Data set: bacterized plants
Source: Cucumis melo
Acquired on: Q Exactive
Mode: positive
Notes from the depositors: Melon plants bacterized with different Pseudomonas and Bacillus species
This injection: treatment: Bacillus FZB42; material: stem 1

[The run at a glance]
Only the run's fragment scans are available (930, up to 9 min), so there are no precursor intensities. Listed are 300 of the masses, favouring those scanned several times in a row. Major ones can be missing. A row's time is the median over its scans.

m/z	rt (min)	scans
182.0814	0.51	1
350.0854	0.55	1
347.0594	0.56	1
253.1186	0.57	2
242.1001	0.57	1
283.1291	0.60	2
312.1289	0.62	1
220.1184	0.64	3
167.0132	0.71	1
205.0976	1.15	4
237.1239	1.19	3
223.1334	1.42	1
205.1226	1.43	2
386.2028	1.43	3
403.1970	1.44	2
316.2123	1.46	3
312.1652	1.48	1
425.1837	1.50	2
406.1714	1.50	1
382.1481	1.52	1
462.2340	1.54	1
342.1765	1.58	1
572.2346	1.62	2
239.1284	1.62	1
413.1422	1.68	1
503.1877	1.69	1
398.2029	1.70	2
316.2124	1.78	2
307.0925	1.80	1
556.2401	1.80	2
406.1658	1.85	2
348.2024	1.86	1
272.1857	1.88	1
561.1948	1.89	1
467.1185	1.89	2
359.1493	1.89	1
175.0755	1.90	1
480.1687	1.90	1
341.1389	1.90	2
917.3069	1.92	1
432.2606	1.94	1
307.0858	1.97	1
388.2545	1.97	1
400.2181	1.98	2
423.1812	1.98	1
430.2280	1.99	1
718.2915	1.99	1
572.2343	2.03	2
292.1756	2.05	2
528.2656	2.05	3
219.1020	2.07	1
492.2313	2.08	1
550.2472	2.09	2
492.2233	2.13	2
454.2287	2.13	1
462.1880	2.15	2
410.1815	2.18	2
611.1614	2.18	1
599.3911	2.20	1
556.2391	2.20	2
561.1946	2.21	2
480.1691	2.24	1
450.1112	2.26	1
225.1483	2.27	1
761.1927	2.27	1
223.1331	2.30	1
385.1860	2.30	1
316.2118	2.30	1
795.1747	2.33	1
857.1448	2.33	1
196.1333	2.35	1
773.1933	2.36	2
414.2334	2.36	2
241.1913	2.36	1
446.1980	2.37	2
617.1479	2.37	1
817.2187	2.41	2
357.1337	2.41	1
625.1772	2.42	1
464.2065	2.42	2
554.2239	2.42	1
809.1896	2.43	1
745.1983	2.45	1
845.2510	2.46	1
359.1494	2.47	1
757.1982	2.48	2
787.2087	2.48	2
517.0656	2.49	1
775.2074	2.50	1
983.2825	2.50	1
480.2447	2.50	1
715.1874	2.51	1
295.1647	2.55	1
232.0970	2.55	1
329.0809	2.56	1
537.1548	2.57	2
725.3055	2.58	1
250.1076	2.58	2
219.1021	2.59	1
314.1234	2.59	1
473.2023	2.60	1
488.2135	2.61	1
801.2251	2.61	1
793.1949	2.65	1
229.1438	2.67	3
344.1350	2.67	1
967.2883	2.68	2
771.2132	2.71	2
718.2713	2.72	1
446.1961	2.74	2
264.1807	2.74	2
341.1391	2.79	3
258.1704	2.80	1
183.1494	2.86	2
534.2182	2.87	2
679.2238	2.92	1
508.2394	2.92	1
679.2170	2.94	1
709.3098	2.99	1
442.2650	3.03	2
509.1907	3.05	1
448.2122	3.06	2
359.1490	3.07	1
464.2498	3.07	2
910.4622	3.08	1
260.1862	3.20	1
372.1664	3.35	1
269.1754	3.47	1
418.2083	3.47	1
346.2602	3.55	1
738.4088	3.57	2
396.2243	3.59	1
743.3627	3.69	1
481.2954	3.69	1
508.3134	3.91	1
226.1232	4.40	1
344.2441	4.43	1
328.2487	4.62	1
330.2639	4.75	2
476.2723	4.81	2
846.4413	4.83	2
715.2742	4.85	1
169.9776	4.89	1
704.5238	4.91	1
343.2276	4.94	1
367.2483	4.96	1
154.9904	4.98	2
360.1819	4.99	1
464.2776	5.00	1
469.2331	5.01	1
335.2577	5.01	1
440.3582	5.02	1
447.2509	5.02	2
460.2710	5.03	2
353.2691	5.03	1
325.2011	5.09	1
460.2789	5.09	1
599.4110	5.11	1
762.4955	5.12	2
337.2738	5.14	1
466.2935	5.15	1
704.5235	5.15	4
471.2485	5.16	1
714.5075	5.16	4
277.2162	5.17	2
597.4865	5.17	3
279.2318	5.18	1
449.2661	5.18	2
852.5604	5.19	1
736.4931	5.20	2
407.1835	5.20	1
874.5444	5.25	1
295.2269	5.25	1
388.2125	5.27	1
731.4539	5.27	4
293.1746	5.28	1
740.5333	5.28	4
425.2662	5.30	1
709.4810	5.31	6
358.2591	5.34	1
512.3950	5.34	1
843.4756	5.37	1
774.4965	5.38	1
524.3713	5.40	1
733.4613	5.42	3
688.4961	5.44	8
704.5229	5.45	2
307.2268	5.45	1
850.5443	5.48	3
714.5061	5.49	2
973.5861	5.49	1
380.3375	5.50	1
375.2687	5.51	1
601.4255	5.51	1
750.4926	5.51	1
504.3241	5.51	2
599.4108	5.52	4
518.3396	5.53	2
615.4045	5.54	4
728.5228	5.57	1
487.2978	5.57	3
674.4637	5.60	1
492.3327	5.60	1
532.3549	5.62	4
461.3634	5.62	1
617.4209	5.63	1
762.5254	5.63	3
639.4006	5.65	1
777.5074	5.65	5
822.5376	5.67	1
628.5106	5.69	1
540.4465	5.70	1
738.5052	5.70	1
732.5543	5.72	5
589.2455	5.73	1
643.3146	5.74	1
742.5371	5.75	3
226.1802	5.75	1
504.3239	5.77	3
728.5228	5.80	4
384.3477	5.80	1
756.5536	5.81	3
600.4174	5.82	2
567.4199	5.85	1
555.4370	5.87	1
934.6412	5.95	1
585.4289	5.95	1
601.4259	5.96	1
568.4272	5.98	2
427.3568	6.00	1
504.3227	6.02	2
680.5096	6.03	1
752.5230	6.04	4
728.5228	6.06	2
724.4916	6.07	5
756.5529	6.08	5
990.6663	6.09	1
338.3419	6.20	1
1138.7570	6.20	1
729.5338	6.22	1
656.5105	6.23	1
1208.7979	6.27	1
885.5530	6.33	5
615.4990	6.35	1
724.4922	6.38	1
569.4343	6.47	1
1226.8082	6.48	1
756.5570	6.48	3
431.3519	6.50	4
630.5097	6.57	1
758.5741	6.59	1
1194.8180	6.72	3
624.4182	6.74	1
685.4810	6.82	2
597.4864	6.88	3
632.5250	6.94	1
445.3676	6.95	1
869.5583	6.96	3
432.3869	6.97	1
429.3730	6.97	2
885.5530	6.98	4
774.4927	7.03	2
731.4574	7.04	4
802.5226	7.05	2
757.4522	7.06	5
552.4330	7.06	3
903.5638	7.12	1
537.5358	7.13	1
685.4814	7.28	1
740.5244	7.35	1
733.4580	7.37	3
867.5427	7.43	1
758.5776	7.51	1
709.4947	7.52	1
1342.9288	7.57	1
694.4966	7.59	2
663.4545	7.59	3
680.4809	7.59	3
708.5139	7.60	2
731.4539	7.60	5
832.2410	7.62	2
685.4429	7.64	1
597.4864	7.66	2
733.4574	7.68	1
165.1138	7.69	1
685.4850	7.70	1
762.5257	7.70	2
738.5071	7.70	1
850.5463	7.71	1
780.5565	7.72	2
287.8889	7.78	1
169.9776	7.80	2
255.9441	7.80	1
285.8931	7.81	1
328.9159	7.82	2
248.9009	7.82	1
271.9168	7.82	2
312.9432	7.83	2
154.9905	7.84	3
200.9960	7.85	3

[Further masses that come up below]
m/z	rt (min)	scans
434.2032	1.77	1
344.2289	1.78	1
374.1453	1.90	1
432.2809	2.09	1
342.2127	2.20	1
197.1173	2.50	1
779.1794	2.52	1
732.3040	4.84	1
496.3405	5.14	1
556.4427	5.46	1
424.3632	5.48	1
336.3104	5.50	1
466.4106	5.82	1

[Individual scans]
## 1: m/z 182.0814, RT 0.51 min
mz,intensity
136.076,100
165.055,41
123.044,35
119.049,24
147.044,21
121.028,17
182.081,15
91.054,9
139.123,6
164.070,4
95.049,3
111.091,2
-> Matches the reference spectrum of Tyrosine. Formula C9H11NO3, ion [M+H]+, structure NC(Cc1ccc(O)cc1)C(=O)O.
Fragment ions: 91.054 C7H7+ (loss of C2H5NO3); 95.049 C6H7O+ (loss of C3H5NO2); 119.049 C8H7O+ (loss of CH5NO2); 123.044 C7H7O2+ (loss of C2H5NO); 136.076 C8H10NO+ (loss of CH2O2); 147.044 C9H7O2+ (loss of H2O + NH3); 165.055 C9H9O3+ (loss of NH3); 182.081 C9H12NO3+ (precursor)

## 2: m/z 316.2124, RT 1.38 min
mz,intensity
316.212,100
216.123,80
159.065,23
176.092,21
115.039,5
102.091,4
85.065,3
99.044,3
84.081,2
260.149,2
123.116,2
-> [M+H]+ of C16H29NO5; best candidate, uncertain: COC(=O)CCC(=O)OCCN1C(C)(C)CC(O)CC1(C)C.
Fragment ions: 102.091 C5H12NO+; 115.039 C5H7O3+; 159.065 C7H11O4+ (loss of C9H19NO); 176.092 C7H14NO4+ (loss of C9H16O); 216.123 C10H18NO4+ (loss of C6H12O); 316.212 C16H30NO5+ (precursor)
Possible structures for C16H29NO5 [M+H]+ (probability): 0.66 COC(=O)CCC(=O)OCCN1C(C)(C)CC(O)CC1(C)C; 0.06 C=C(CC(=O)OC)OOCCN1C(C)(C)CC(O)CC1(C)C; 0.03 COC(=O)CCC(=O)OCCN1C(C)(C)CCC(O)C1(C)C; 0.25 not listed

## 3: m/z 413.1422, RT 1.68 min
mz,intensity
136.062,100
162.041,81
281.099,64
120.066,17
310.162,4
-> [M+H]+ of C15H20N6O8, probably N6-Threonylcarbamoyladenosine, CC(O)C(NC(=O)Nc1ncnc2c1ncn2C1OC(CO)C(O)C1O)C(=O)O.
Fragment ions: 120.066 C4H10NO3+ from *NC(C(=O)O)C(C)O; 136.062 C5H6N5+ protonated adenine; 162.041 C6H4N5O+; 281.099 C10H13N6O4+ from *n1cnc2c(NC(=O)NC(C(=O)O)C(C)O)ncnc21
Possible structures for C15H20N6O8 [M+H]+ (probability): 0.76 N6-Threonylcarbamoyladenosine, CC(O)C(NC(=O)Nc1ncnc2c1ncn2C1OC(CO)C(O)C1O)C(=O)O; 0.24 not listed

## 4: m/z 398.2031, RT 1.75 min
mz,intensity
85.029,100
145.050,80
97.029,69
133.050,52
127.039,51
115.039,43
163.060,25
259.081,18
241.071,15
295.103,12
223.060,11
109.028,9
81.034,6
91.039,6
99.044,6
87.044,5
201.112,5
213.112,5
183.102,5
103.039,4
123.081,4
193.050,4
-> Tentatively C=C(C)CCOC1OC(COC2OCC(O)C(O)C2O)C(O)C(O)C1O or a related isomer (C16H28O10, [M+NH4]+).
Fragment ions: 81.034 C5H5O+; 85.029 C4H5O2+; 87.044 C4H7O2+; 91.039 C3H7O3+; 97.029 C5H5O2+; 99.044 C5H7O2+; 109.028 C6H5O2+; 115.039 C5H7O3+; 127.039 C6H7O3+; 133.050 C5H9O4+; 145.050 C6H9O4+; 163.060 C6H11O5+; 183.102 C10H15O3+; 201.112 C10H17O4+ (loss of C6H15NO6); 213.112 C11H17O4+; 295.103 C11H19O9+ (loss of C5H13NO)
Possible structures for C16H28O10 [M+NH4]+ (probability): 0.08 C=C(C)CCOC1OC(COC2OCC(O)C(O)C2O)C(O)C(O)C1O; 0.05 C=C(C)CCOC1OC(COC2OC(CO)C(O)C2O)C(O)C(O)C1O; 0.05 CCC=CCOC1OC(COC2OCC(O)C(O)C2O)C(O)C(O)C1O; 0.82 not listed

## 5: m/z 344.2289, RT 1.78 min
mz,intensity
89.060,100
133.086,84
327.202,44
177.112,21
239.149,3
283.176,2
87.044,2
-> [M+NH4]+ of C14H30O8: heptaethylene glycol, OCCOCCOCCOCCOCCOCCOCCO.
Fragment ions: 89.060 C4H9O2+ from *CCOCCO; 133.086 C6H13O3+ from *CCOCCOCCO; 177.112 C8H17O4+ from *CCOCCOCCOCCO; 327.202 C14H31O8+ (loss of NH3)
Possible structures for C14H30O8 [M+NH4]+ (probability): 0.96 heptaethylene glycol, OCCOCCOCCOCCOCCOCCOCCO; 0.04 not listed

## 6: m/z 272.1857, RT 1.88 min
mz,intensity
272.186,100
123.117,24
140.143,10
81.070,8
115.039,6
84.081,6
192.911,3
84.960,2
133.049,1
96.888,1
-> Tentatively COC(=O)CCC(=O)OC1CC(C)(C)NC(C)(C)C1 or a related isomer (C14H25NO4, [M+H]+).
Fragment ions: 81.070 C6H9+ (loss of C8H17NO4); 84.081 C5H10N+ (loss of C9H16O4); 115.039 C5H7O3+ (loss of C9H19NO); 123.117 C9H15+ (loss of C5H11NO4); 133.049 C5H9O4+ (loss of C9H17N); 140.143 C9H18N+ (loss of C5H8O4); 272.186 C14H26NO4+ (precursor)
Possible structures for C14H25NO4 [M+H]+ (probability): 0.38 COC(=O)CCC(=O)OC1CC(C)(C)NC(C)(C)C1; 0.37 CC1(C)CC(OC(=O)CCCC(=O)O)CC(C)(C)N1; 0.25 not listed

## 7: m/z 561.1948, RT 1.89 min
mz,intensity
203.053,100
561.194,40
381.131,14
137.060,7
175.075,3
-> Likely Tanegoside (Not validated), COc1cc(C2OCC(C(OC3OC(CO)C(O)C(O)C3O)c3ccc(O)c(OC)c3)C2CO)ccc1O or a close isomer (C26H34O12, [M+Na]+).
Fragment ions: 137.060 C8H9O2+; 203.053 C6H12NaO6+; 381.131 C20H22NaO6+ (loss of C6H12O6); 561.194 C26H34NaO12+ (precursor)
Possible structures for C26H34O12 [M+Na]+ (probability): 0.18 Tanegoside (Not validated), COc1cc(C2OCC(C(OC3OC(CO)C(O)C(O)C3O)c3ccc(O)c(OC)c3)C2CO)ccc1O; 0.82 not listed

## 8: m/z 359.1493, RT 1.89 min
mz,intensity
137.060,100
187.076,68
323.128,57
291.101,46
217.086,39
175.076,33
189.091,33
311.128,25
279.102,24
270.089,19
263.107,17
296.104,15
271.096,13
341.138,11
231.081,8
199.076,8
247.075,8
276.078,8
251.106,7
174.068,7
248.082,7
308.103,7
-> pinoresinol, C20H22O6, [M+H]+, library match (level 2). SMILES COc1cc(C2OCC3C(c4ccc(O)c(OC)c4)OCC23)ccc1O.
Fragment ions: 137.060 C8H9O2+; 175.076 C11H11O2+ (loss of C9H12O4); 187.076 C12H11O2+ (loss of C8H12O4); 189.091 C12H13O2+ (loss of C8H10O4); 199.076 C13H11O2+ (loss of C7H12O4); 217.086 C13H13O3+ (loss of C7H10O3); 231.081 C17H11O+; 247.075 C17H11O2+; 251.106 C17H15O2+ (loss of C3H8O4); 263.107 C18H15O2+; 270.089 C16H14O4+•; 271.096 C16H15O4+ (loss of C4H8O2); 279.102 C18H15O3+; 291.101 C19H15O3+; 296.104 C18H16O4+•; 311.128 C19H19O4+ (loss of CH4O2); 323.128 C20H19O4+ (loss of 2 H2O); 341.138 C20H21O5+ (loss of H2O)

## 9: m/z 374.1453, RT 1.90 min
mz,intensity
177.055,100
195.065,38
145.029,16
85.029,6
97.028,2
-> Tentatively COc1cc(C=CC(=O)O)ccc1OC1OC(CO)C(O)C(O)C1O or a related isomer (C16H20O9, [M+NH4]+).
Fragment ions: 85.029 C4H5O2+; 145.029 C9H5O2+; 177.055 C10H9O3+ (loss of C6H15NO6); 195.065 C10H11O4+ (loss of C6H13NO5)

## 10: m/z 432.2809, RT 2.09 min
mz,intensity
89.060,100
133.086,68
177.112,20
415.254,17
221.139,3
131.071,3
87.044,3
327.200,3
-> [M+NH4]+ of C18H38O10, probably Nonaethylene glycol, OCCOCCOCCOCCOCCOCCOCCOCCOCCO.
Fragment ions: 89.060 C4H9O2+ from *CCOCCO; 133.086 C6H13O3+ from *CCOCCOCCO; 177.112 C8H17O4+ from *CCOCCOCCOCCO; 415.254 C18H39O10+ (loss of NH3)
Possible structures for C18H38O10 [M+NH4]+ (probability): 0.88 Nonaethylene glycol, OCCOCCOCCOCCOCCOCCOCCOCCOCCO; 0.12 not listed

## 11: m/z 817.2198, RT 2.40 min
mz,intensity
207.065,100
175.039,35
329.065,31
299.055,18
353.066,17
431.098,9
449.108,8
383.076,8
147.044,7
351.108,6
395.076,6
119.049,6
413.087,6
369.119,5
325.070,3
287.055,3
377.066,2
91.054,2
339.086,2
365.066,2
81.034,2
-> Tentatively 7-O-(6-sinapoylglucosyl)isoorientin, COc1cc(C=CC(=O)OCC2OC(Oc3cc4oc(-c5ccc(O)c(O)c5)cc(=O)c4c(O)c3C3OC(CO)C(O)C(O)C3O)C(O)C(O)C2O)cc(OC)c1O or a related isomer (C38H40O20, [M+H]+).
Fragment ions: 119.049 C8H7O+; 147.044 C9H7O2+; 175.039 C10H7O3+; 207.065 C11H11O4+; 299.055 C16H11O6+; 329.065 C17H13O7+; 351.108 C17H19O8+; 353.066 C19H13O7+; 369.119 C17H21O9+; 383.076 C20H15O8+; 395.076 C21H15O8+; 413.087 C21H17O9+; 431.098 C21H19O10+; 449.108 C21H21O11+
Possible structures for C38H40O20 [M+H]+ (probability): 0.27 7-O-(6-sinapoylglucosyl)isoorientin, COc1cc(C=CC(=O)OCC2OC(Oc3cc4oc(-c5ccc(O)c(O)c5)cc(=O)c4c(O)c3C3OC(CO)C(O)C(O)C3O)C(O)C(O)C2O)cc(OC)c1O; 0.73 not listed

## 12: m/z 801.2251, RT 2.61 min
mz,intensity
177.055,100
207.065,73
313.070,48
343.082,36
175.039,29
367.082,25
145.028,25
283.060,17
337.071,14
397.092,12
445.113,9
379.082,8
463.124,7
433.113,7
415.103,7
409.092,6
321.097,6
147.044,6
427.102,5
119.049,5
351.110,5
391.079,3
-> Tentatively 6'''-O-Sinapoylsaponarin, COc1cc(C=CC(=O)OCC2OC(Oc3cc4oc(-c5ccc(O)cc5)cc(=O)c4c(O)c3C3OC(CO)C(O)C(O)C3O)C(O)C(O)C2O)cc(OC)c1O or a related isomer (C38H40O19, [M+H]+).
Fragment ions: 119.049 C8H7O+; 145.028 C9H5O2+; 147.044 C9H7O2+; 175.039 C10H7O3+; 177.055 C10H9O3+; 207.065 C11H11O4+; 283.060 C16H11O5+; 313.070 C17H13O6+; 321.097 C16H17O7+; 337.071 C19H13O6+; 343.082 C18H15O7+; 367.082 C20H15O7+; 379.082 C21H15O7+; 397.092 C21H17O8+; 409.092 C22H17O8+; 415.103 C21H19O9+; 427.102 C22H19O9+; 433.113 C21H21O10+; 445.113 C22H21O10+; 463.124 C22H23O11+
Possible structures for C38H40O19 [M+H]+ (probability): 0.15 6'''-O-Sinapoylsaponarin, COc1cc(C=CC(=O)OCC2OC(Oc3cc4oc(-c5ccc(O)cc5)cc(=O)c4c(O)c3C3OC(CO)C(O)C(O)C3O)C(O)C(O)C2O)cc(OC)c1O; 0.09 2''-O-(6-sinapoylglucosyl)isovitexin, COc1cc(C=CC(=O)OCC2OC(OC3C(c4c(O)cc5oc(-c6ccc(O)cc6)cc(=O)c5c4O)OC(CO)C(O)C3O)C(O)C(O)C2O)cc(OC)c1O; 0.76 not listed

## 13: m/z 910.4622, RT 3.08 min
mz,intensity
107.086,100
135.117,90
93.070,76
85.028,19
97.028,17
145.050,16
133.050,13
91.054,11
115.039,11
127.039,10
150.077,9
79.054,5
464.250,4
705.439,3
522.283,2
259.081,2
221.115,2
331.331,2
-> Likely CC1(C)C2CC=C(COC3OC(COC4OCC(O)(CO)C4O)C(O)C(O)C3O)C1C2 or a close isomer (C21H34O10, [2M+NH4]+). Another ion of the same compound would help confirm this.
Fragment ions: 79.054 C6H7+; 85.028 C4H5O2+; 91.054 C7H7+; 93.070 C7H9+; 97.028 C5H5O2+; 107.086 C8H11+; 115.039 C5H7O3+; 127.039 C6H7O3+; 133.050 C5H9O4+; 135.117 C10H15+; 145.050 C6H9O4+; 150.077 C5H12NO4+; 464.250 C21H38NO10+

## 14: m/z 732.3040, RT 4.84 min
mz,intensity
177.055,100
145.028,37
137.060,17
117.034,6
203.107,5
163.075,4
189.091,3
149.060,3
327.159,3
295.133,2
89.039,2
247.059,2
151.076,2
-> [M+NH4]+ of C40H42O12; best candidate, uncertain: COc1cc(C=CC(=O)OCC(Cc2ccc(O)c(OC)c2)C(COC(=O)C=Cc2ccc(O)c(OC)c2)Cc2ccc(O)c(OC)c2)ccc1O.
Fragment ions: 117.034 C8H5O+; 137.060 C8H9O2+; 145.028 C9H5O2+; 177.055 C10H9O3+; 203.107 C13H15O2+
Possible structures for C40H42O12 [M+NH4]+ (probability): 0.65 COc1cc(C=CC(=O)OCC(Cc2ccc(O)c(OC)c2)C(COC(=O)C=Cc2ccc(O)c(OC)c2)Cc2ccc(O)c(OC)c2)ccc1O; 0.07 COc1ccc(C=CC(=O)OCC(Cc2ccc(O)c(OC)c2)C(COC(=O)C=Cc2ccc(O)c(OC)c2)Cc2ccc(O)c(OC)c2)cc1O; 0.28 not listed

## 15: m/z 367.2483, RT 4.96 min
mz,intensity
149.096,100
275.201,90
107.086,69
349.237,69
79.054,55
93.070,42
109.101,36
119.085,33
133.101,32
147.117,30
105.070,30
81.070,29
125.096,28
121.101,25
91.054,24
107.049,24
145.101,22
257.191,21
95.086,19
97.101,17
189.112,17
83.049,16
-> Tentatively the lipid MG 18:4;O (C21H34O5, [M+H]+).
Fragment ions: 79.054 C6H7+; 81.070 C6H9+; 83.049 C5H7O+; 91.054 C7H7+; 93.070 C7H9+; 95.086 C7H11+; 97.101 C7H13+; 105.070 C8H9+; 107.049 C7H7O+; 107.086 C8H11+; 109.101 C8H13+; 119.085 C9H11+; 121.101 C9H13+; 125.096 C8H13O+; 133.101 C10H13+; 145.101 C11H13+; 147.117 C11H15+; 149.096 C10H13O+; 189.112 C9H17O4+ (loss of C12H18O); 257.191 C18H25O+; 275.201 C18H27O2+ (loss of C3H8O3); 349.237 C21H33O4+ (loss of H2O)

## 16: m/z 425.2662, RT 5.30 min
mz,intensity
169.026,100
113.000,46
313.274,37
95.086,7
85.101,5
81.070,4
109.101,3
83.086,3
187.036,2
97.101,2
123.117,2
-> Tentatively CCCCCCCCCCCCCCCC(=O)OCC(O)COP(=O)(O)OC or a related isomer (C20H41O7P, [M+H]+).
Fragment ions: 81.070 C6H9+; 85.101 C6H13+; 95.086 C7H11+; 113.000 CH6O4P+; 169.026 C4H10O5P+; 313.274 C19H37O3+ (loss of CH5O4P)

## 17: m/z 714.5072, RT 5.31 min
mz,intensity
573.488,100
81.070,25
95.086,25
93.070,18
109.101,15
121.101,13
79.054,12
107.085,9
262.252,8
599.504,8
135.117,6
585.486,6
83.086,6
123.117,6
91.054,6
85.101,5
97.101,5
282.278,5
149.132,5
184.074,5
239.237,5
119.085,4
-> Lipid: PE 34:3 (C39H72NO8P, [M+H]+).
Fragment ions: 79.054 C6H7+; 81.070 C6H9+; 83.086 C6H11+; 85.101 C6H13+; 91.054 C7H7+; 93.070 C7H9+; 95.086 C7H11+; 97.101 C7H13+; 107.085 C8H11+; 109.101 C8H13+; 119.085 C9H11+; 121.101 C9H13+; 123.117 C9H15+; 135.117 C10H15+; 149.132 C11H17+; 239.237 C16H31O+; 282.278 C18H36NO+; 573.488 C37H65O4+ (loss of C2H8NO4P); 585.486 C38H65O4+

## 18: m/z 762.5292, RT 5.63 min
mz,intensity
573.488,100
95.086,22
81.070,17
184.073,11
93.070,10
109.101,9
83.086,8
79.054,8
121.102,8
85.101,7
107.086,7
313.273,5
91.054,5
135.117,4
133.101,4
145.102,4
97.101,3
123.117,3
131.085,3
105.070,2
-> Level 3: PG 34:3 | C40H73O10P | [M+NH4]+. Only the total of carbons and double bonds is known.
Fragment ions: 79.054 C6H7+; 81.070 C6H9+; 83.086 C6H11+; 85.101 C6H13+; 91.054 C7H7+; 93.070 C7H9+; 95.086 C7H11+; 107.086 C8H11+; 109.101 C8H13+; 121.102 C9H13+; 135.117 C10H15+; 313.273 C19H37O3+; 573.488 C37H65O4+

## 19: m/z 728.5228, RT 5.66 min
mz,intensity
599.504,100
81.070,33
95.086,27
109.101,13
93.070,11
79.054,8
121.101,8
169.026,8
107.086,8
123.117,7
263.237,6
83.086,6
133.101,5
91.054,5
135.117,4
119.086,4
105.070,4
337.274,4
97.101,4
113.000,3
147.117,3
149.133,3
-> Likely CCCCCC=CCC=CCCCCCCCC(=O)OCC(COP(=O)(O)OC)OC(=O)CCCCCCCC=CCC=CCCCCC or a close isomer (C40H71O8P, [M+NH4]+). Class: Glycerophospholipids.
Fragment ions: 79.054 C6H7+; 81.070 C6H9+; 83.086 C6H11+; 91.054 C7H7+; 93.070 C7H9+; 95.086 C7H11+; 107.086 C8H11+; 109.101 C8H13+; 119.086 C9H11+; 121.101 C9H13+; 123.117 C9H15+; 133.101 C10H13+; 135.117 C10H15+; 169.026 C4H10O5P+; 263.237 C18H31O+; 599.504 C39H67O4+

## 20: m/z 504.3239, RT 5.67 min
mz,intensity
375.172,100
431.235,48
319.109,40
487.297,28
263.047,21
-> [M+NH4]+ of C29H43O4P; best candidate, uncertain: CC(C)(C)c1cc2c(c(C(C)(C)C)c1)OP(=O)(O)Oc1c(cc(C(C)(C)C)cc1C(C)(C)C)C2.
Fragment ions: 263.047 C13H12O4P+; 319.109 C17H20O4P+ (loss of C12H27N); 375.172 C21H28O4P+ (loss of C8H19N); 431.235 C25H36O4P+ (loss of C4H11N); 487.297 C29H44O4P+ (loss of NH3)
Possible structures for C29H43O4P [M+NH4]+ (probability): 0.63 CC(C)(C)c1cc2c(c(C(C)(C)C)c1)OP(=O)(O)Oc1c(cc(C(C)(C)C)cc1C(C)(C)C)C2; 0.37 not listed

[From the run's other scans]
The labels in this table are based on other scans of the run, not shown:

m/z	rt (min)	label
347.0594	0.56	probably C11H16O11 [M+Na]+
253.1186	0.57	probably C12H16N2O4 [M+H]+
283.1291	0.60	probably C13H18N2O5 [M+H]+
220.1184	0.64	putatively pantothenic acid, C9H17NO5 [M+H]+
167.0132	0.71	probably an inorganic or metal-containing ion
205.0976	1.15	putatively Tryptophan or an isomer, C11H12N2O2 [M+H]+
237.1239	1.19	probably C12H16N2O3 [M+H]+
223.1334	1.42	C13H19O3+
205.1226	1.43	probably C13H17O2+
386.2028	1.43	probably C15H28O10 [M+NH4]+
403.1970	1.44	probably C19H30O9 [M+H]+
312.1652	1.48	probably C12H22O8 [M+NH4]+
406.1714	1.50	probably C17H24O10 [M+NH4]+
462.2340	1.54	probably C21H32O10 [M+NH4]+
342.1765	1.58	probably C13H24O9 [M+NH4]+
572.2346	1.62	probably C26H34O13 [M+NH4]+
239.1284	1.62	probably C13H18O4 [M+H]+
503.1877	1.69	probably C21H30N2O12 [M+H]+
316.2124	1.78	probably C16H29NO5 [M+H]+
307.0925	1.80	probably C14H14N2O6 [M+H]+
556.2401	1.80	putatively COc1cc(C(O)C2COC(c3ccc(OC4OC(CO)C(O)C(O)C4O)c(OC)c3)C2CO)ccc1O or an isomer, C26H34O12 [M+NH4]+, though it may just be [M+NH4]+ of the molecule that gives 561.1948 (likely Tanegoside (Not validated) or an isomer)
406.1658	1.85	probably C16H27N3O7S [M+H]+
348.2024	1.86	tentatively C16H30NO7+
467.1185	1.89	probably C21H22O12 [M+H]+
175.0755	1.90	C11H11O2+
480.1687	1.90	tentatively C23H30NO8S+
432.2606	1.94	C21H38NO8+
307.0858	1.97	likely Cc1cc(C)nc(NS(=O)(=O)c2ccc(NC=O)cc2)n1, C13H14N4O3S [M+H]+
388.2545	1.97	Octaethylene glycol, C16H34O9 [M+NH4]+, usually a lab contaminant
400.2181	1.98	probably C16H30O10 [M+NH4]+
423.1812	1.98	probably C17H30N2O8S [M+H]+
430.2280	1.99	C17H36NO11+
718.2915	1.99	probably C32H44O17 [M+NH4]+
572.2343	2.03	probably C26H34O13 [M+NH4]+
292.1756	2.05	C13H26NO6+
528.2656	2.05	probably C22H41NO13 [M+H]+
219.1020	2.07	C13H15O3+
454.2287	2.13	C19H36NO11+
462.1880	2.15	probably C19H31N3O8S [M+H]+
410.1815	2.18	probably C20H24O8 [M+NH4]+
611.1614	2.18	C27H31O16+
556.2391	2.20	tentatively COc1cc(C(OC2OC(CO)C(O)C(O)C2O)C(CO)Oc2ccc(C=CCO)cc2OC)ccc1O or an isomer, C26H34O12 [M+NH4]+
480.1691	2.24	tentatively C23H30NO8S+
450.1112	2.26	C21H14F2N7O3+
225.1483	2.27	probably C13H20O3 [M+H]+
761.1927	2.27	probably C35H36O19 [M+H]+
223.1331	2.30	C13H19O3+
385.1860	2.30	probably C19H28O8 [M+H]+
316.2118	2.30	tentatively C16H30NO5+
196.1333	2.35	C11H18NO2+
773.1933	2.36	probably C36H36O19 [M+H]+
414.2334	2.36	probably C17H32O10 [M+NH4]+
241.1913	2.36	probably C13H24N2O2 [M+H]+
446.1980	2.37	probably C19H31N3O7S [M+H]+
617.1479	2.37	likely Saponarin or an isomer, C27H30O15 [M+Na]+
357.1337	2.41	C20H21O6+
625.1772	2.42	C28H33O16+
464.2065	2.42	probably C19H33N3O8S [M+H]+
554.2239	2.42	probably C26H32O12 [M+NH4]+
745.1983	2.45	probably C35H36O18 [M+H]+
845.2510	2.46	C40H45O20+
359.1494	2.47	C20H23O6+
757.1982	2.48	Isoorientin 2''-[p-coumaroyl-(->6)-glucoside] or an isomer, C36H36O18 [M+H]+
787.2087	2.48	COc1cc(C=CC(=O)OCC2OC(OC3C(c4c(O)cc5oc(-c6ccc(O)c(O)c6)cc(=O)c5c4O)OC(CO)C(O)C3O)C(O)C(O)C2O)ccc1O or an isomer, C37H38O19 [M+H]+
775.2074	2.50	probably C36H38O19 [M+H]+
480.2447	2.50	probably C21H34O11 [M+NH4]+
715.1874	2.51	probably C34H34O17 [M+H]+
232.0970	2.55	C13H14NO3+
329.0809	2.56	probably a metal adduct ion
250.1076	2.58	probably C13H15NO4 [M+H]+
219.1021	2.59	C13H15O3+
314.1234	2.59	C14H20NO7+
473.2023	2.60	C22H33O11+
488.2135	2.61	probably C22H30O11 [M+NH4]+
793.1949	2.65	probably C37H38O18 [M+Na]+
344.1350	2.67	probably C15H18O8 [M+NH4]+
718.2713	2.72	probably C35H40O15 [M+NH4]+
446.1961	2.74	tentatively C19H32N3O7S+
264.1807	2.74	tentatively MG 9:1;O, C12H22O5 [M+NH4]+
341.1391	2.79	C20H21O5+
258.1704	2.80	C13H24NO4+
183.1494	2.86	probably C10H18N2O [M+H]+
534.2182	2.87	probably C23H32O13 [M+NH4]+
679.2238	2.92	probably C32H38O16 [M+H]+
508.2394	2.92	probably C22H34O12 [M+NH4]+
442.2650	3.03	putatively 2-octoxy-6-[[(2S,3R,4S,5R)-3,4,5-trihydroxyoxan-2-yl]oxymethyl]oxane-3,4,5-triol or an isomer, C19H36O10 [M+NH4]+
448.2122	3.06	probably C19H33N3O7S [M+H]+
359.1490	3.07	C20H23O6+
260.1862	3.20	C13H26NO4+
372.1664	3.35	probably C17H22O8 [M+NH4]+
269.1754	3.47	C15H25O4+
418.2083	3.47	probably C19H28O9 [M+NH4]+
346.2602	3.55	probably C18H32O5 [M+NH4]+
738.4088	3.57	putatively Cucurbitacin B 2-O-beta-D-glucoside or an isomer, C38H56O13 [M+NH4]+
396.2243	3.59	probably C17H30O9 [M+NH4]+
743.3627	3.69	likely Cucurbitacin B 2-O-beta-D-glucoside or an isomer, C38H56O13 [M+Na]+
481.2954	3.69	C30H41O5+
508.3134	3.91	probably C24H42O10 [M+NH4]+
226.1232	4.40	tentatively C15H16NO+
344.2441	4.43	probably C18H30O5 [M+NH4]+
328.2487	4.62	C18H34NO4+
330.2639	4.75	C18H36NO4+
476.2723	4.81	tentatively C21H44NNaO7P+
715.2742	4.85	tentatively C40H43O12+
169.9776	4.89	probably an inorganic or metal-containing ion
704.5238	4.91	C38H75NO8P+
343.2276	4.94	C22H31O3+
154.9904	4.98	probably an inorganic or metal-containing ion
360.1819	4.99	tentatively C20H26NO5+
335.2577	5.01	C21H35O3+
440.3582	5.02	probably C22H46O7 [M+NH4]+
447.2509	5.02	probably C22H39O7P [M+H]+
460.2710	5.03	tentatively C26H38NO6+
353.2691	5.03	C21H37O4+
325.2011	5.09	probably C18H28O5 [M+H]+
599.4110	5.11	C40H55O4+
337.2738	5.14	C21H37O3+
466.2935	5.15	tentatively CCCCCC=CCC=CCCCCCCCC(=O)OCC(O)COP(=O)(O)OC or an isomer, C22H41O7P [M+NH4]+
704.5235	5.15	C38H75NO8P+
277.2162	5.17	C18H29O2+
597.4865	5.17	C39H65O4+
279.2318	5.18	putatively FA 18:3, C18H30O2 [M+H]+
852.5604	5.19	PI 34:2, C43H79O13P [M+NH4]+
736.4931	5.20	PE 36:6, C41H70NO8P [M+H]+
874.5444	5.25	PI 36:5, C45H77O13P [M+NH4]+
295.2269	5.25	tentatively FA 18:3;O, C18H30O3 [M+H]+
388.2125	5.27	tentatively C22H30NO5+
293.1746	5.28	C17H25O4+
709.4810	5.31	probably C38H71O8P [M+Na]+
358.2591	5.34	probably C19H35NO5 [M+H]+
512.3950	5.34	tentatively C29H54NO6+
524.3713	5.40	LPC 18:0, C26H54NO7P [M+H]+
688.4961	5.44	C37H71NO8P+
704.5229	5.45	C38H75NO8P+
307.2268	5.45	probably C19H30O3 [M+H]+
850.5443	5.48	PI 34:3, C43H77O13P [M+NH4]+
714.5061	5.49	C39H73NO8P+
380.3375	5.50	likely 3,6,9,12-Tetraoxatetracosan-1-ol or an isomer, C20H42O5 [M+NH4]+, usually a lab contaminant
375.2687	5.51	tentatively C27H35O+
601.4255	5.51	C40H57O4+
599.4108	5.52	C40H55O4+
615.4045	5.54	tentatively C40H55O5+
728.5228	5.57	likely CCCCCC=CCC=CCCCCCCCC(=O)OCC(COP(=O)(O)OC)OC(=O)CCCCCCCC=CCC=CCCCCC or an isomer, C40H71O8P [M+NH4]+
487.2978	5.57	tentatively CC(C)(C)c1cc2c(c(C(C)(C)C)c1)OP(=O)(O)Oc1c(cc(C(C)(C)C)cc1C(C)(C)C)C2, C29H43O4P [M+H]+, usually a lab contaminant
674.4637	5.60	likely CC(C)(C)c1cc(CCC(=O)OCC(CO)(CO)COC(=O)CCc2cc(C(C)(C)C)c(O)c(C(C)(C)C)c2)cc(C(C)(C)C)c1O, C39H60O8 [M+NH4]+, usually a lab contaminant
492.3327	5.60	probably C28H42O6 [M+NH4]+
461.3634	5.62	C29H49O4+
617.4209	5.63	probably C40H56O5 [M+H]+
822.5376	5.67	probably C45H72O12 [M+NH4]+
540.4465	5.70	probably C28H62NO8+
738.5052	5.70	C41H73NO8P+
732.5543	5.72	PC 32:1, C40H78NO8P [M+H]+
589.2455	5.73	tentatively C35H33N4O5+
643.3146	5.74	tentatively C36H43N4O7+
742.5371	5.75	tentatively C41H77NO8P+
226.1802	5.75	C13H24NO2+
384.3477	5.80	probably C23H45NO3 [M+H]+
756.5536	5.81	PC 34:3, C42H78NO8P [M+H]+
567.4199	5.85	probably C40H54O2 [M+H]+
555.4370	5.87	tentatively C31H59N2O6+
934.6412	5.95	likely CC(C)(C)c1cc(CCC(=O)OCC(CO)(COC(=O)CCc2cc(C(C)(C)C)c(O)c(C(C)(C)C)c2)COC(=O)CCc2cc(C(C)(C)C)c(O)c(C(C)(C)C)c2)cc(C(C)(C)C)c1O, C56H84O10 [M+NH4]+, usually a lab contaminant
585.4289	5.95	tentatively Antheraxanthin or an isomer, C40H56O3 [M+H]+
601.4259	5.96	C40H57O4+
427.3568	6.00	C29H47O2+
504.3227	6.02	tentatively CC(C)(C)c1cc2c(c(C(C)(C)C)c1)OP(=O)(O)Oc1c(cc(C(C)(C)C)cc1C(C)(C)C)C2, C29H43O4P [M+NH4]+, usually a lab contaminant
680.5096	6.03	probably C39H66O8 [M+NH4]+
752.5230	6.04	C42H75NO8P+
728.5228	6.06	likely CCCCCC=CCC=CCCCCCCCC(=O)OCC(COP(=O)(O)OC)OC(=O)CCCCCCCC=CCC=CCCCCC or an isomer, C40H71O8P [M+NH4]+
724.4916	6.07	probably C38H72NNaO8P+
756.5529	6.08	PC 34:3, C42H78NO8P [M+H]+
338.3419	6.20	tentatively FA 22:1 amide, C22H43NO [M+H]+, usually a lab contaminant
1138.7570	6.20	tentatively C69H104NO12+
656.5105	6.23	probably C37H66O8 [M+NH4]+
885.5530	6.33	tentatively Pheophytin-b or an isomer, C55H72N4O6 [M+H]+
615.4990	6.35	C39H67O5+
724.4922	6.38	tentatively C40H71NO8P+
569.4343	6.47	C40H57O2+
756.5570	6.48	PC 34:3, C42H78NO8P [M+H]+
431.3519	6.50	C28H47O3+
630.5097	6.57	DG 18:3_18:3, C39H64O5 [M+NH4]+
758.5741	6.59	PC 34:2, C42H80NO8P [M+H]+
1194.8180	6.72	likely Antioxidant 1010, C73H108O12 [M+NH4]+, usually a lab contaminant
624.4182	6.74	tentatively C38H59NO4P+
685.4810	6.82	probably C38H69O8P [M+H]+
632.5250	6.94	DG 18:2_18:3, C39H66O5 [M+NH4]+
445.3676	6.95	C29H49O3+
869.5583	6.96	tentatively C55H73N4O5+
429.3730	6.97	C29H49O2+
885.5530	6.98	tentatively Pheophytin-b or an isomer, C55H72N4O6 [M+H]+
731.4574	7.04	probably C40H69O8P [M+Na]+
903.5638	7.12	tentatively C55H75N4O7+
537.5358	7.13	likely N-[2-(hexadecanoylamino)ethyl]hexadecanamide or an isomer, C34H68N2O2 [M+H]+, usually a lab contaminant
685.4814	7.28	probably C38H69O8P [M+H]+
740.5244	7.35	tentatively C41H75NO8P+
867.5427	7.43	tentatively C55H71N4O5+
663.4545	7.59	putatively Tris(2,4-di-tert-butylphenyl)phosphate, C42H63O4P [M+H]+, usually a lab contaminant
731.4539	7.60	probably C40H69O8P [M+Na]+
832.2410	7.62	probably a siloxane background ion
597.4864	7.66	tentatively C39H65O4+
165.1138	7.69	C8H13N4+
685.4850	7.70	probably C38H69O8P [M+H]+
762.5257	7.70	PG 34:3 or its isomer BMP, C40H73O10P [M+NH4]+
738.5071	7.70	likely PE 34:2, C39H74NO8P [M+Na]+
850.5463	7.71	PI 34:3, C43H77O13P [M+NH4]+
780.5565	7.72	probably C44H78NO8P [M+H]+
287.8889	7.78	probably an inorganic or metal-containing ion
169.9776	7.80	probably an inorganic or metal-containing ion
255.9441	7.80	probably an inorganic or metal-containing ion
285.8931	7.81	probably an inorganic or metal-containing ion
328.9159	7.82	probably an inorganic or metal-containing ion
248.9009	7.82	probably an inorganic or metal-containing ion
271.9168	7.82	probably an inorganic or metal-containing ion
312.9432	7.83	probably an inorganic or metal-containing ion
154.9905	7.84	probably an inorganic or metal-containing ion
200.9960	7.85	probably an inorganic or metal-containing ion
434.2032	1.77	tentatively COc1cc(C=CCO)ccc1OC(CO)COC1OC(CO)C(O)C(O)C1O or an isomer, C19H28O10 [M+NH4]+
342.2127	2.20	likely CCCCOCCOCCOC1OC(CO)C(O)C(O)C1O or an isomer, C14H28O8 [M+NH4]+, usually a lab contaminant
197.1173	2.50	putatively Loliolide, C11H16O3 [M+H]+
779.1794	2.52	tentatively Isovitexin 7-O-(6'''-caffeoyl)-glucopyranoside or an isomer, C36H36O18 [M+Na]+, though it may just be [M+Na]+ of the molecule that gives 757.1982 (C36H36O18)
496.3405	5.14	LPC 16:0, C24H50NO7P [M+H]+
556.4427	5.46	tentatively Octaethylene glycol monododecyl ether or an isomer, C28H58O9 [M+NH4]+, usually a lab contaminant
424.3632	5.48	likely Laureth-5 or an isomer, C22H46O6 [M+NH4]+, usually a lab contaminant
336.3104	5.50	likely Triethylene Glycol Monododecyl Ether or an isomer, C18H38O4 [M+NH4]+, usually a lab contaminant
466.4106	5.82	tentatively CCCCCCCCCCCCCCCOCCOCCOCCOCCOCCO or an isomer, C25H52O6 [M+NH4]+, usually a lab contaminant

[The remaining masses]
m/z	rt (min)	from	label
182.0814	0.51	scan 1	putatively Tyrosine, C9H11NO3 [M+H]+
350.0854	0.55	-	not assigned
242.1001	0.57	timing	probably [M+Na]+ of the molecule that gives 220.1184 (putatively pantothenic acid)
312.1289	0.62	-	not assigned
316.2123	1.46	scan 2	tentatively COC(=O)CCC(=O)OCCN1C(C)(C)CC(O)CC1(C)C, C16H29NO5 [M+H]+, usually a lab contaminant
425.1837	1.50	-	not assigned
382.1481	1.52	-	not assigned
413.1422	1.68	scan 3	likely N6-Threonylcarbamoyladenosine, C15H20N6O8 [M+H]+
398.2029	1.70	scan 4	tentatively C=C(C)CCOC1OC(COC2OCC(O)C(O)C2O)C(O)C(O)C1O or an isomer, C16H28O10 [M+NH4]+
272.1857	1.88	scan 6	tentatively COC(=O)CCC(=O)OC1CC(C)(C)NC(C)(C)C1 or an isomer, C14H25NO4 [M+H]+, usually a lab contaminant
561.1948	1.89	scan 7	likely Tanegoside (Not validated) or an isomer, C26H34O12 [M+Na]+
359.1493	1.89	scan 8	putatively pinoresinol, C20H22O6 [M+H]+
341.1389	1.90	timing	probably [M+H-H2O]+ of the molecule that gives 359.1493 (putatively pinoresinol)
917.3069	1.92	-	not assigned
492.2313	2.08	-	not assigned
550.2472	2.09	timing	probably [M+Na]+ of the molecule that gives 528.2656 (C22H41NO13)
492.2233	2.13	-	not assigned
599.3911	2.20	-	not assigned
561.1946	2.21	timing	probably [M+Na]+ of the molecule that gives 556.2391 (C26H34O12)
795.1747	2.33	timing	probably [M+Na]+ of the molecule that gives 773.1933 (C36H36O19)
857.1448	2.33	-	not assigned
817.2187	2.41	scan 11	tentatively 7-O-(6-sinapoylglucosyl)isoorientin or an isomer, C38H40O20 [M+H]+
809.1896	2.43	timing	probably [M+Na]+ of the molecule that gives 787.2087 (C37H38O19)
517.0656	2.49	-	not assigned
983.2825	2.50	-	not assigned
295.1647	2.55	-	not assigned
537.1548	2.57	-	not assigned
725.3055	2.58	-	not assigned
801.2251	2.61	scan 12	tentatively 6'''-O-Sinapoylsaponarin or an isomer, C38H40O19 [M+H]+
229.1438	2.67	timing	probably [M+H-H2O]+ of the molecule that gives 264.1807 (tentatively MG 9:1;O)
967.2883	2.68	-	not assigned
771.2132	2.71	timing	probably [M+H]+ of the molecule that gives 793.1949 (C37H38O18)
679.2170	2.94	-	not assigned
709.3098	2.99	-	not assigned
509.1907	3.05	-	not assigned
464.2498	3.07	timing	probably [M+NH4]+ of the molecule that gives 910.4622 (C21H34O10)
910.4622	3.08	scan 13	likely CC1(C)C2CC=C(COC3OC(COC4OCC(O)(CO)C4O)C(O)C(O)C3O)C1C2 or an isomer, C21H34O10 [2M+NH4]+
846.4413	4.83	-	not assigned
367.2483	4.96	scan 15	tentatively MG 18:4;O, C21H34O5 [M+H]+
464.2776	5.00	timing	probably [M+NH4]+ of the molecule that gives 447.2509 (C22H39O7P)
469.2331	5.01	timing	probably [M+Na]+ of the molecule that gives 447.2509 (C22H39O7P)
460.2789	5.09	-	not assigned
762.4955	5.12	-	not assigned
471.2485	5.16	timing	probably [M+Na]+ of the molecule that gives 466.2935 (tentatively CCCCCC=CCC=CCCCCCCCC(=O)OCC(O)COP(=O)(O)OC or an isomer)
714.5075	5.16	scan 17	PE 34:3, C39H72NO8P [M+H]+
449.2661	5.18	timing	probably [M+H]+ of the molecule that gives 466.2935 (tentatively CCCCCC=CCC=CCCCCCCCC(=O)OCC(O)COP(=O)(O)OC or an isomer)
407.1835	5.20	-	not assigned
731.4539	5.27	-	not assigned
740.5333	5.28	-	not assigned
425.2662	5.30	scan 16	tentatively CCCCCCCCCCCCCCCC(=O)OCC(O)COP(=O)(O)OC or an isomer, C20H41O7P [M+H]+
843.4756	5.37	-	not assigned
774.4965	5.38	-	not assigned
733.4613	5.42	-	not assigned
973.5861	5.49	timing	probably [2M+H]+ of the molecule that gives 487.2978 (C29H43O4P), usually a lab contaminant
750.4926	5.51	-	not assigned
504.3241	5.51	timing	probably [M+NH4]+ of the molecule that gives 487.2978 (C29H43O4P), usually a lab contaminant
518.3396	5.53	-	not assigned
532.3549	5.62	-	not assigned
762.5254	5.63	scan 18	PG 34:3 or its isomer BMP, C40H73O10P [M+NH4]+
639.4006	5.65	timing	probably [M+Na]+ of the molecule that gives 617.4209 (C40H56O5)
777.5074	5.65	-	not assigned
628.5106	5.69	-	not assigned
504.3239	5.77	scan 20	tentatively CC(C)(C)c1cc2c(c(C(C)(C)C)c1)OP(=O)(O)Oc1c(cc(C(C)(C)C)cc1C(C)(C)C)C2, C29H43O4P [M+NH4]+, usually a lab contaminant
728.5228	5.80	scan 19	likely CCCCCC=CCC=CCCCCCCCC(=O)OCC(COP(=O)(O)OC)OC(=O)CCCCCCCC=CCC=CCCCCC or an isomer, C40H71O8P [M+NH4]+
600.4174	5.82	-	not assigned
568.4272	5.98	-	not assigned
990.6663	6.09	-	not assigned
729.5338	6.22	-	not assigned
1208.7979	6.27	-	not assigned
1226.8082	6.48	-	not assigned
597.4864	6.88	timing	probably [M+H-H2O]+ of the molecule that gives 632.5250 (DG 18:2_18:3)
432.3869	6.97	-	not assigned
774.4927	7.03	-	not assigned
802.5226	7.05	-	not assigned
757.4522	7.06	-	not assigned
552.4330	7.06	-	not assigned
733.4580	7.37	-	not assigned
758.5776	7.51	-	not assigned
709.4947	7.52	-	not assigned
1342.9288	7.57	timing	probably [2M+NH4]+ of the molecule that gives 663.4545 (putatively Tris(2,4-di-tert-butylphenyl)phosphate), usually a lab contaminant
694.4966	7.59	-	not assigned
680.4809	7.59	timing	probably [M+NH4]+ of the molecule that gives 663.4545 (putatively Tris(2,4-di-tert-butylphenyl)phosphate), usually a lab contaminant
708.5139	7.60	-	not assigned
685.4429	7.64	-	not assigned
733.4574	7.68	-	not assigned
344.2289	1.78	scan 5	heptaethylene glycol, C14H30O8 [M+NH4]+, usually a lab contaminant
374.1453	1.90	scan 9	tentatively COc1cc(C=CC(=O)O)ccc1OC1OC(CO)C(O)C(O)C1O or an isomer, C16H20O9 [M+NH4]+
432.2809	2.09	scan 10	likely Nonaethylene glycol, C18H38O10 [M+NH4]+, usually a lab contaminant
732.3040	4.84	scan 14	tentatively COc1cc(C=CC(=O)OCC(Cc2ccc(O)c(OC)c2)C(COC(=O)C=Cc2ccc(O)c(OC)c2)Cc2ccc(O)c(OC)c2)ccc1O, C40H42O12 [M+NH4]+

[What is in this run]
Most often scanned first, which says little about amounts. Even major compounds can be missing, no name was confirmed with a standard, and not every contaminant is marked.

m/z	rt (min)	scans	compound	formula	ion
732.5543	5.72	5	PC 32:1	C40H78NO8P	[M+H]+
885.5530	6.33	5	tentatively Pheophytin-b or an isomer	C55H72N4O6	[M+H]+
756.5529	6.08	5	PC 34:3	C42H78NO8P	[M+H]+
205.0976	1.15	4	putatively Tryptophan or an isomer	C11H12N2O2	[M+H]+
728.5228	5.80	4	likely CCCCCC=CCC=CCCCCCCCC(=O)OCC(COP(=O)(O)OC)OC(=O)CCCCCCCC=CCC=CCCCCC or an isomer	C40H71O8P	[M+NH4]+
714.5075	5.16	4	PE 34:3	C39H72NO8P	[M+H]+
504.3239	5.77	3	tentatively CC(C)(C)c1cc2c(c(C(C)(C)C)c1)OP(=O)(O)Oc1c(cc(C(C)(C)C)cc1C(C)(C)C)C2, usually a lab contaminant	C29H43O4P	[M+NH4]+
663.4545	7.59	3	putatively Tris(2,4-di-tert-butylphenyl)phosphate, usually a lab contaminant	C42H63O4P	[M+H]+
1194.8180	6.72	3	likely Antioxidant 1010, usually a lab contaminant	C73H108O12	[M+NH4]+
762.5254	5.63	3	PG 34:3 or its isomer BMP	C40H73O10P	[M+NH4]+
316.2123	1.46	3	tentatively COC(=O)CCC(=O)OCCN1C(C)(C)CC(O)CC1(C)C, usually a lab contaminant	C16H29NO5	[M+H]+
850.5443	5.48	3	PI 34:3	C43H77O13P	[M+NH4]+
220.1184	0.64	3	putatively pantothenic acid	C9H17NO5	[M+H]+
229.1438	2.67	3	tentatively MG 9:1;O	C12H22O5	probably [M+H-H2O]+
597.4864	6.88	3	DG 18:2_18:3	C39H66O5	probably [M+H-H2O]+
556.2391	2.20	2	tentatively COc1cc(C(OC2OC(CO)C(O)C(O)C2O)C(CO)Oc2ccc(C=CCO)cc2OC)ccc1O or an isomer	C26H34O12	[M+NH4]+
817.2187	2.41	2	tentatively 7-O-(6-sinapoylglucosyl)isoorientin or an isomer	C38H40O20	[M+H]+
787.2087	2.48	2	COc1cc(C=CC(=O)OCC2OC(OC3C(c4c(O)cc5oc(-c6ccc(O)c(O)c6)cc(=O)c5c4O)OC(CO)C(O)C3O)C(O)C(O)C2O)ccc1O or an isomer	C37H38O19	[M+H]+
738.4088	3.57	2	putatively Cucurbitacin B 2-O-beta-D-glucoside or an isomer	C38H56O13	[M+NH4]+
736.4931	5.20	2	PE 36:6	C41H70NO8P	[M+H]+
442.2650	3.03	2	putatively 2-octoxy-6-[[(2S,3R,4S,5R)-3,4,5-trihydroxyoxan-2-yl]oxymethyl]oxane-3,4,5-triol or an isomer	C19H36O10	[M+NH4]+
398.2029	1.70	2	tentatively C=C(C)CCOC1OC(COC2OCC(O)C(O)C2O)C(O)C(O)C1O or an isomer	C16H28O10	[M+NH4]+
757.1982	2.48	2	Isoorientin 2''-[p-coumaroyl-(->6)-glucoside] or an isomer	C36H36O18	[M+H]+
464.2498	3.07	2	likely CC1(C)C2CC=C(COC3OC(COC4OCC(O)(CO)C4O)C(O)C(O)C3O)C1C2 or an isomer	C21H34O10	probably [M+NH4]+
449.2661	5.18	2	tentatively CCCCCC=CCC=CCCCCCCCC(=O)OCC(O)COP(=O)(O)OC or an isomer	C22H41O7P	probably [M+H]+
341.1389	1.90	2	putatively pinoresinol	C20H22O6	probably [M+H-H2O]+
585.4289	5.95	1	tentatively Antheraxanthin or an isomer	C40H56O3	[M+H]+
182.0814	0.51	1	putatively Tyrosine	C9H11NO3	[M+H]+
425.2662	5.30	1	tentatively CCCCCCCCCCCCCCCC(=O)OCC(O)COP(=O)(O)OC or an isomer	C20H41O7P	[M+H]+
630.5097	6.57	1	DG 18:3_18:3	C39H64O5	[M+NH4]+
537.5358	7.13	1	likely N-[2-(hexadecanoylamino)ethyl]hexadecanamide or an isomer, usually a lab contaminant	C34H68N2O2	[M+H]+
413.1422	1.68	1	likely N6-Threonylcarbamoyladenosine	C15H20N6O8	[M+H]+
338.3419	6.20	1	tentatively FA 22:1 amide, usually a lab contaminant	C22H43NO	[M+H]+
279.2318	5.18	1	putatively FA 18:3	C18H30O2	[M+H]+
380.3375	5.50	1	likely 3,6,9,12-Tetraoxatetracosan-1-ol or an isomer, usually a lab contaminant	C20H42O5	[M+NH4]+
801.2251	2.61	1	tentatively 6'''-O-Sinapoylsaponarin or an isomer	C38H40O19	[M+H]+
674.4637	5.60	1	likely CC(C)(C)c1cc(CCC(=O)OCC(CO)(CO)COC(=O)CCc2cc(C(C)(C)C)c(O)c(C(C)(C)C)c2)cc(C(C)(C)C)c1O, usually a lab contaminant	C39H60O8	[M+NH4]+
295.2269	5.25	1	tentatively FA 18:3;O	C18H30O3	[M+H]+
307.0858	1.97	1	likely Cc1cc(C)nc(NS(=O)(=O)c2ccc(NC=O)cc2)n1	C13H14N4O3S	[M+H]+
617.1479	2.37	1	likely Saponarin or an isomer	C27H30O15	[M+Na]+
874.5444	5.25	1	PI 36:5	C45H77O13P	[M+NH4]+
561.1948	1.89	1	likely Tanegoside (Not validated) or an isomer	C26H34O12	[M+Na]+
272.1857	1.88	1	tentatively COC(=O)CCC(=O)OC1CC(C)(C)NC(C)(C)C1 or an isomer, usually a lab contaminant	C14H25NO4	[M+H]+
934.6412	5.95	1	likely CC(C)(C)c1cc(CCC(=O)OCC(CO)(COC(=O)CCc2cc(C(C)(C)C)c(O)c(C(C)(C)C)c2)COC(=O)CCc2cc(C(C)(C)C)c(O)c(C(C)(C)C)c2)cc(C(C)(C)C)c1O, usually a lab contaminant	C56H84O10	[M+NH4]+
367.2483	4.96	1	tentatively MG 18:4;O	C21H34O5	[M+H]+
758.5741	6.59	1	PC 34:2	C42H80NO8P	[M+H]+
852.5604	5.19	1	PI 34:2	C43H79O13P	[M+NH4]+
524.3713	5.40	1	LPC 18:0	C26H54NO7P	[M+H]+
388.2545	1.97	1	Octaethylene glycol, usually a lab contaminant	C16H34O9	[M+NH4]+
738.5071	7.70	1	likely PE 34:2	C39H74NO8P	[M+Na]+
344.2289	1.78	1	heptaethylene glycol, usually a lab contaminant	C14H30O8	[M+NH4]+
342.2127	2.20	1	likely CCCCOCCOCCOC1OC(CO)C(O)C(O)C1O or an isomer, usually a lab contaminant	C14H28O8	[M+NH4]+
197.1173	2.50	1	putatively Loliolide	C11H16O3	[M+H]+
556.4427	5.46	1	tentatively Octaethylene glycol monododecyl ether or an isomer, usually a lab contaminant	C28H58O9	[M+NH4]+
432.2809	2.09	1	likely Nonaethylene glycol, usually a lab contaminant	C18H38O10	[M+NH4]+
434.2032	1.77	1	tentatively COc1cc(C=CCO)ccc1OC(CO)COC1OC(CO)C(O)C(O)C1O or an isomer	C19H28O10	[M+NH4]+
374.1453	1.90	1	tentatively COc1cc(C=CC(=O)O)ccc1OC1OC(CO)C(O)C(O)C1O or an isomer	C16H20O9	[M+NH4]+
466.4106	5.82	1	tentatively CCCCCCCCCCCCCCCOCCOCCOCCOCCOCCO or an isomer, usually a lab contaminant	C25H52O6	[M+NH4]+
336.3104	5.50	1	likely Triethylene Glycol Monododecyl Ether or an isomer, usually a lab contaminant	C18H38O4	[M+NH4]+
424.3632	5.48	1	likely Laureth-5 or an isomer, usually a lab contaminant	C22H46O6	[M+NH4]+
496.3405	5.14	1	LPC 16:0	C24H50NO7P	[M+H]+
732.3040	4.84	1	tentatively COc1cc(C=CC(=O)OCC(Cc2ccc(O)c(OC)c2)C(COC(=O)C=Cc2ccc(O)c(OC)c2)Cc2ccc(O)c(OC)c2)ccc1O	C40H42O12	[M+NH4]+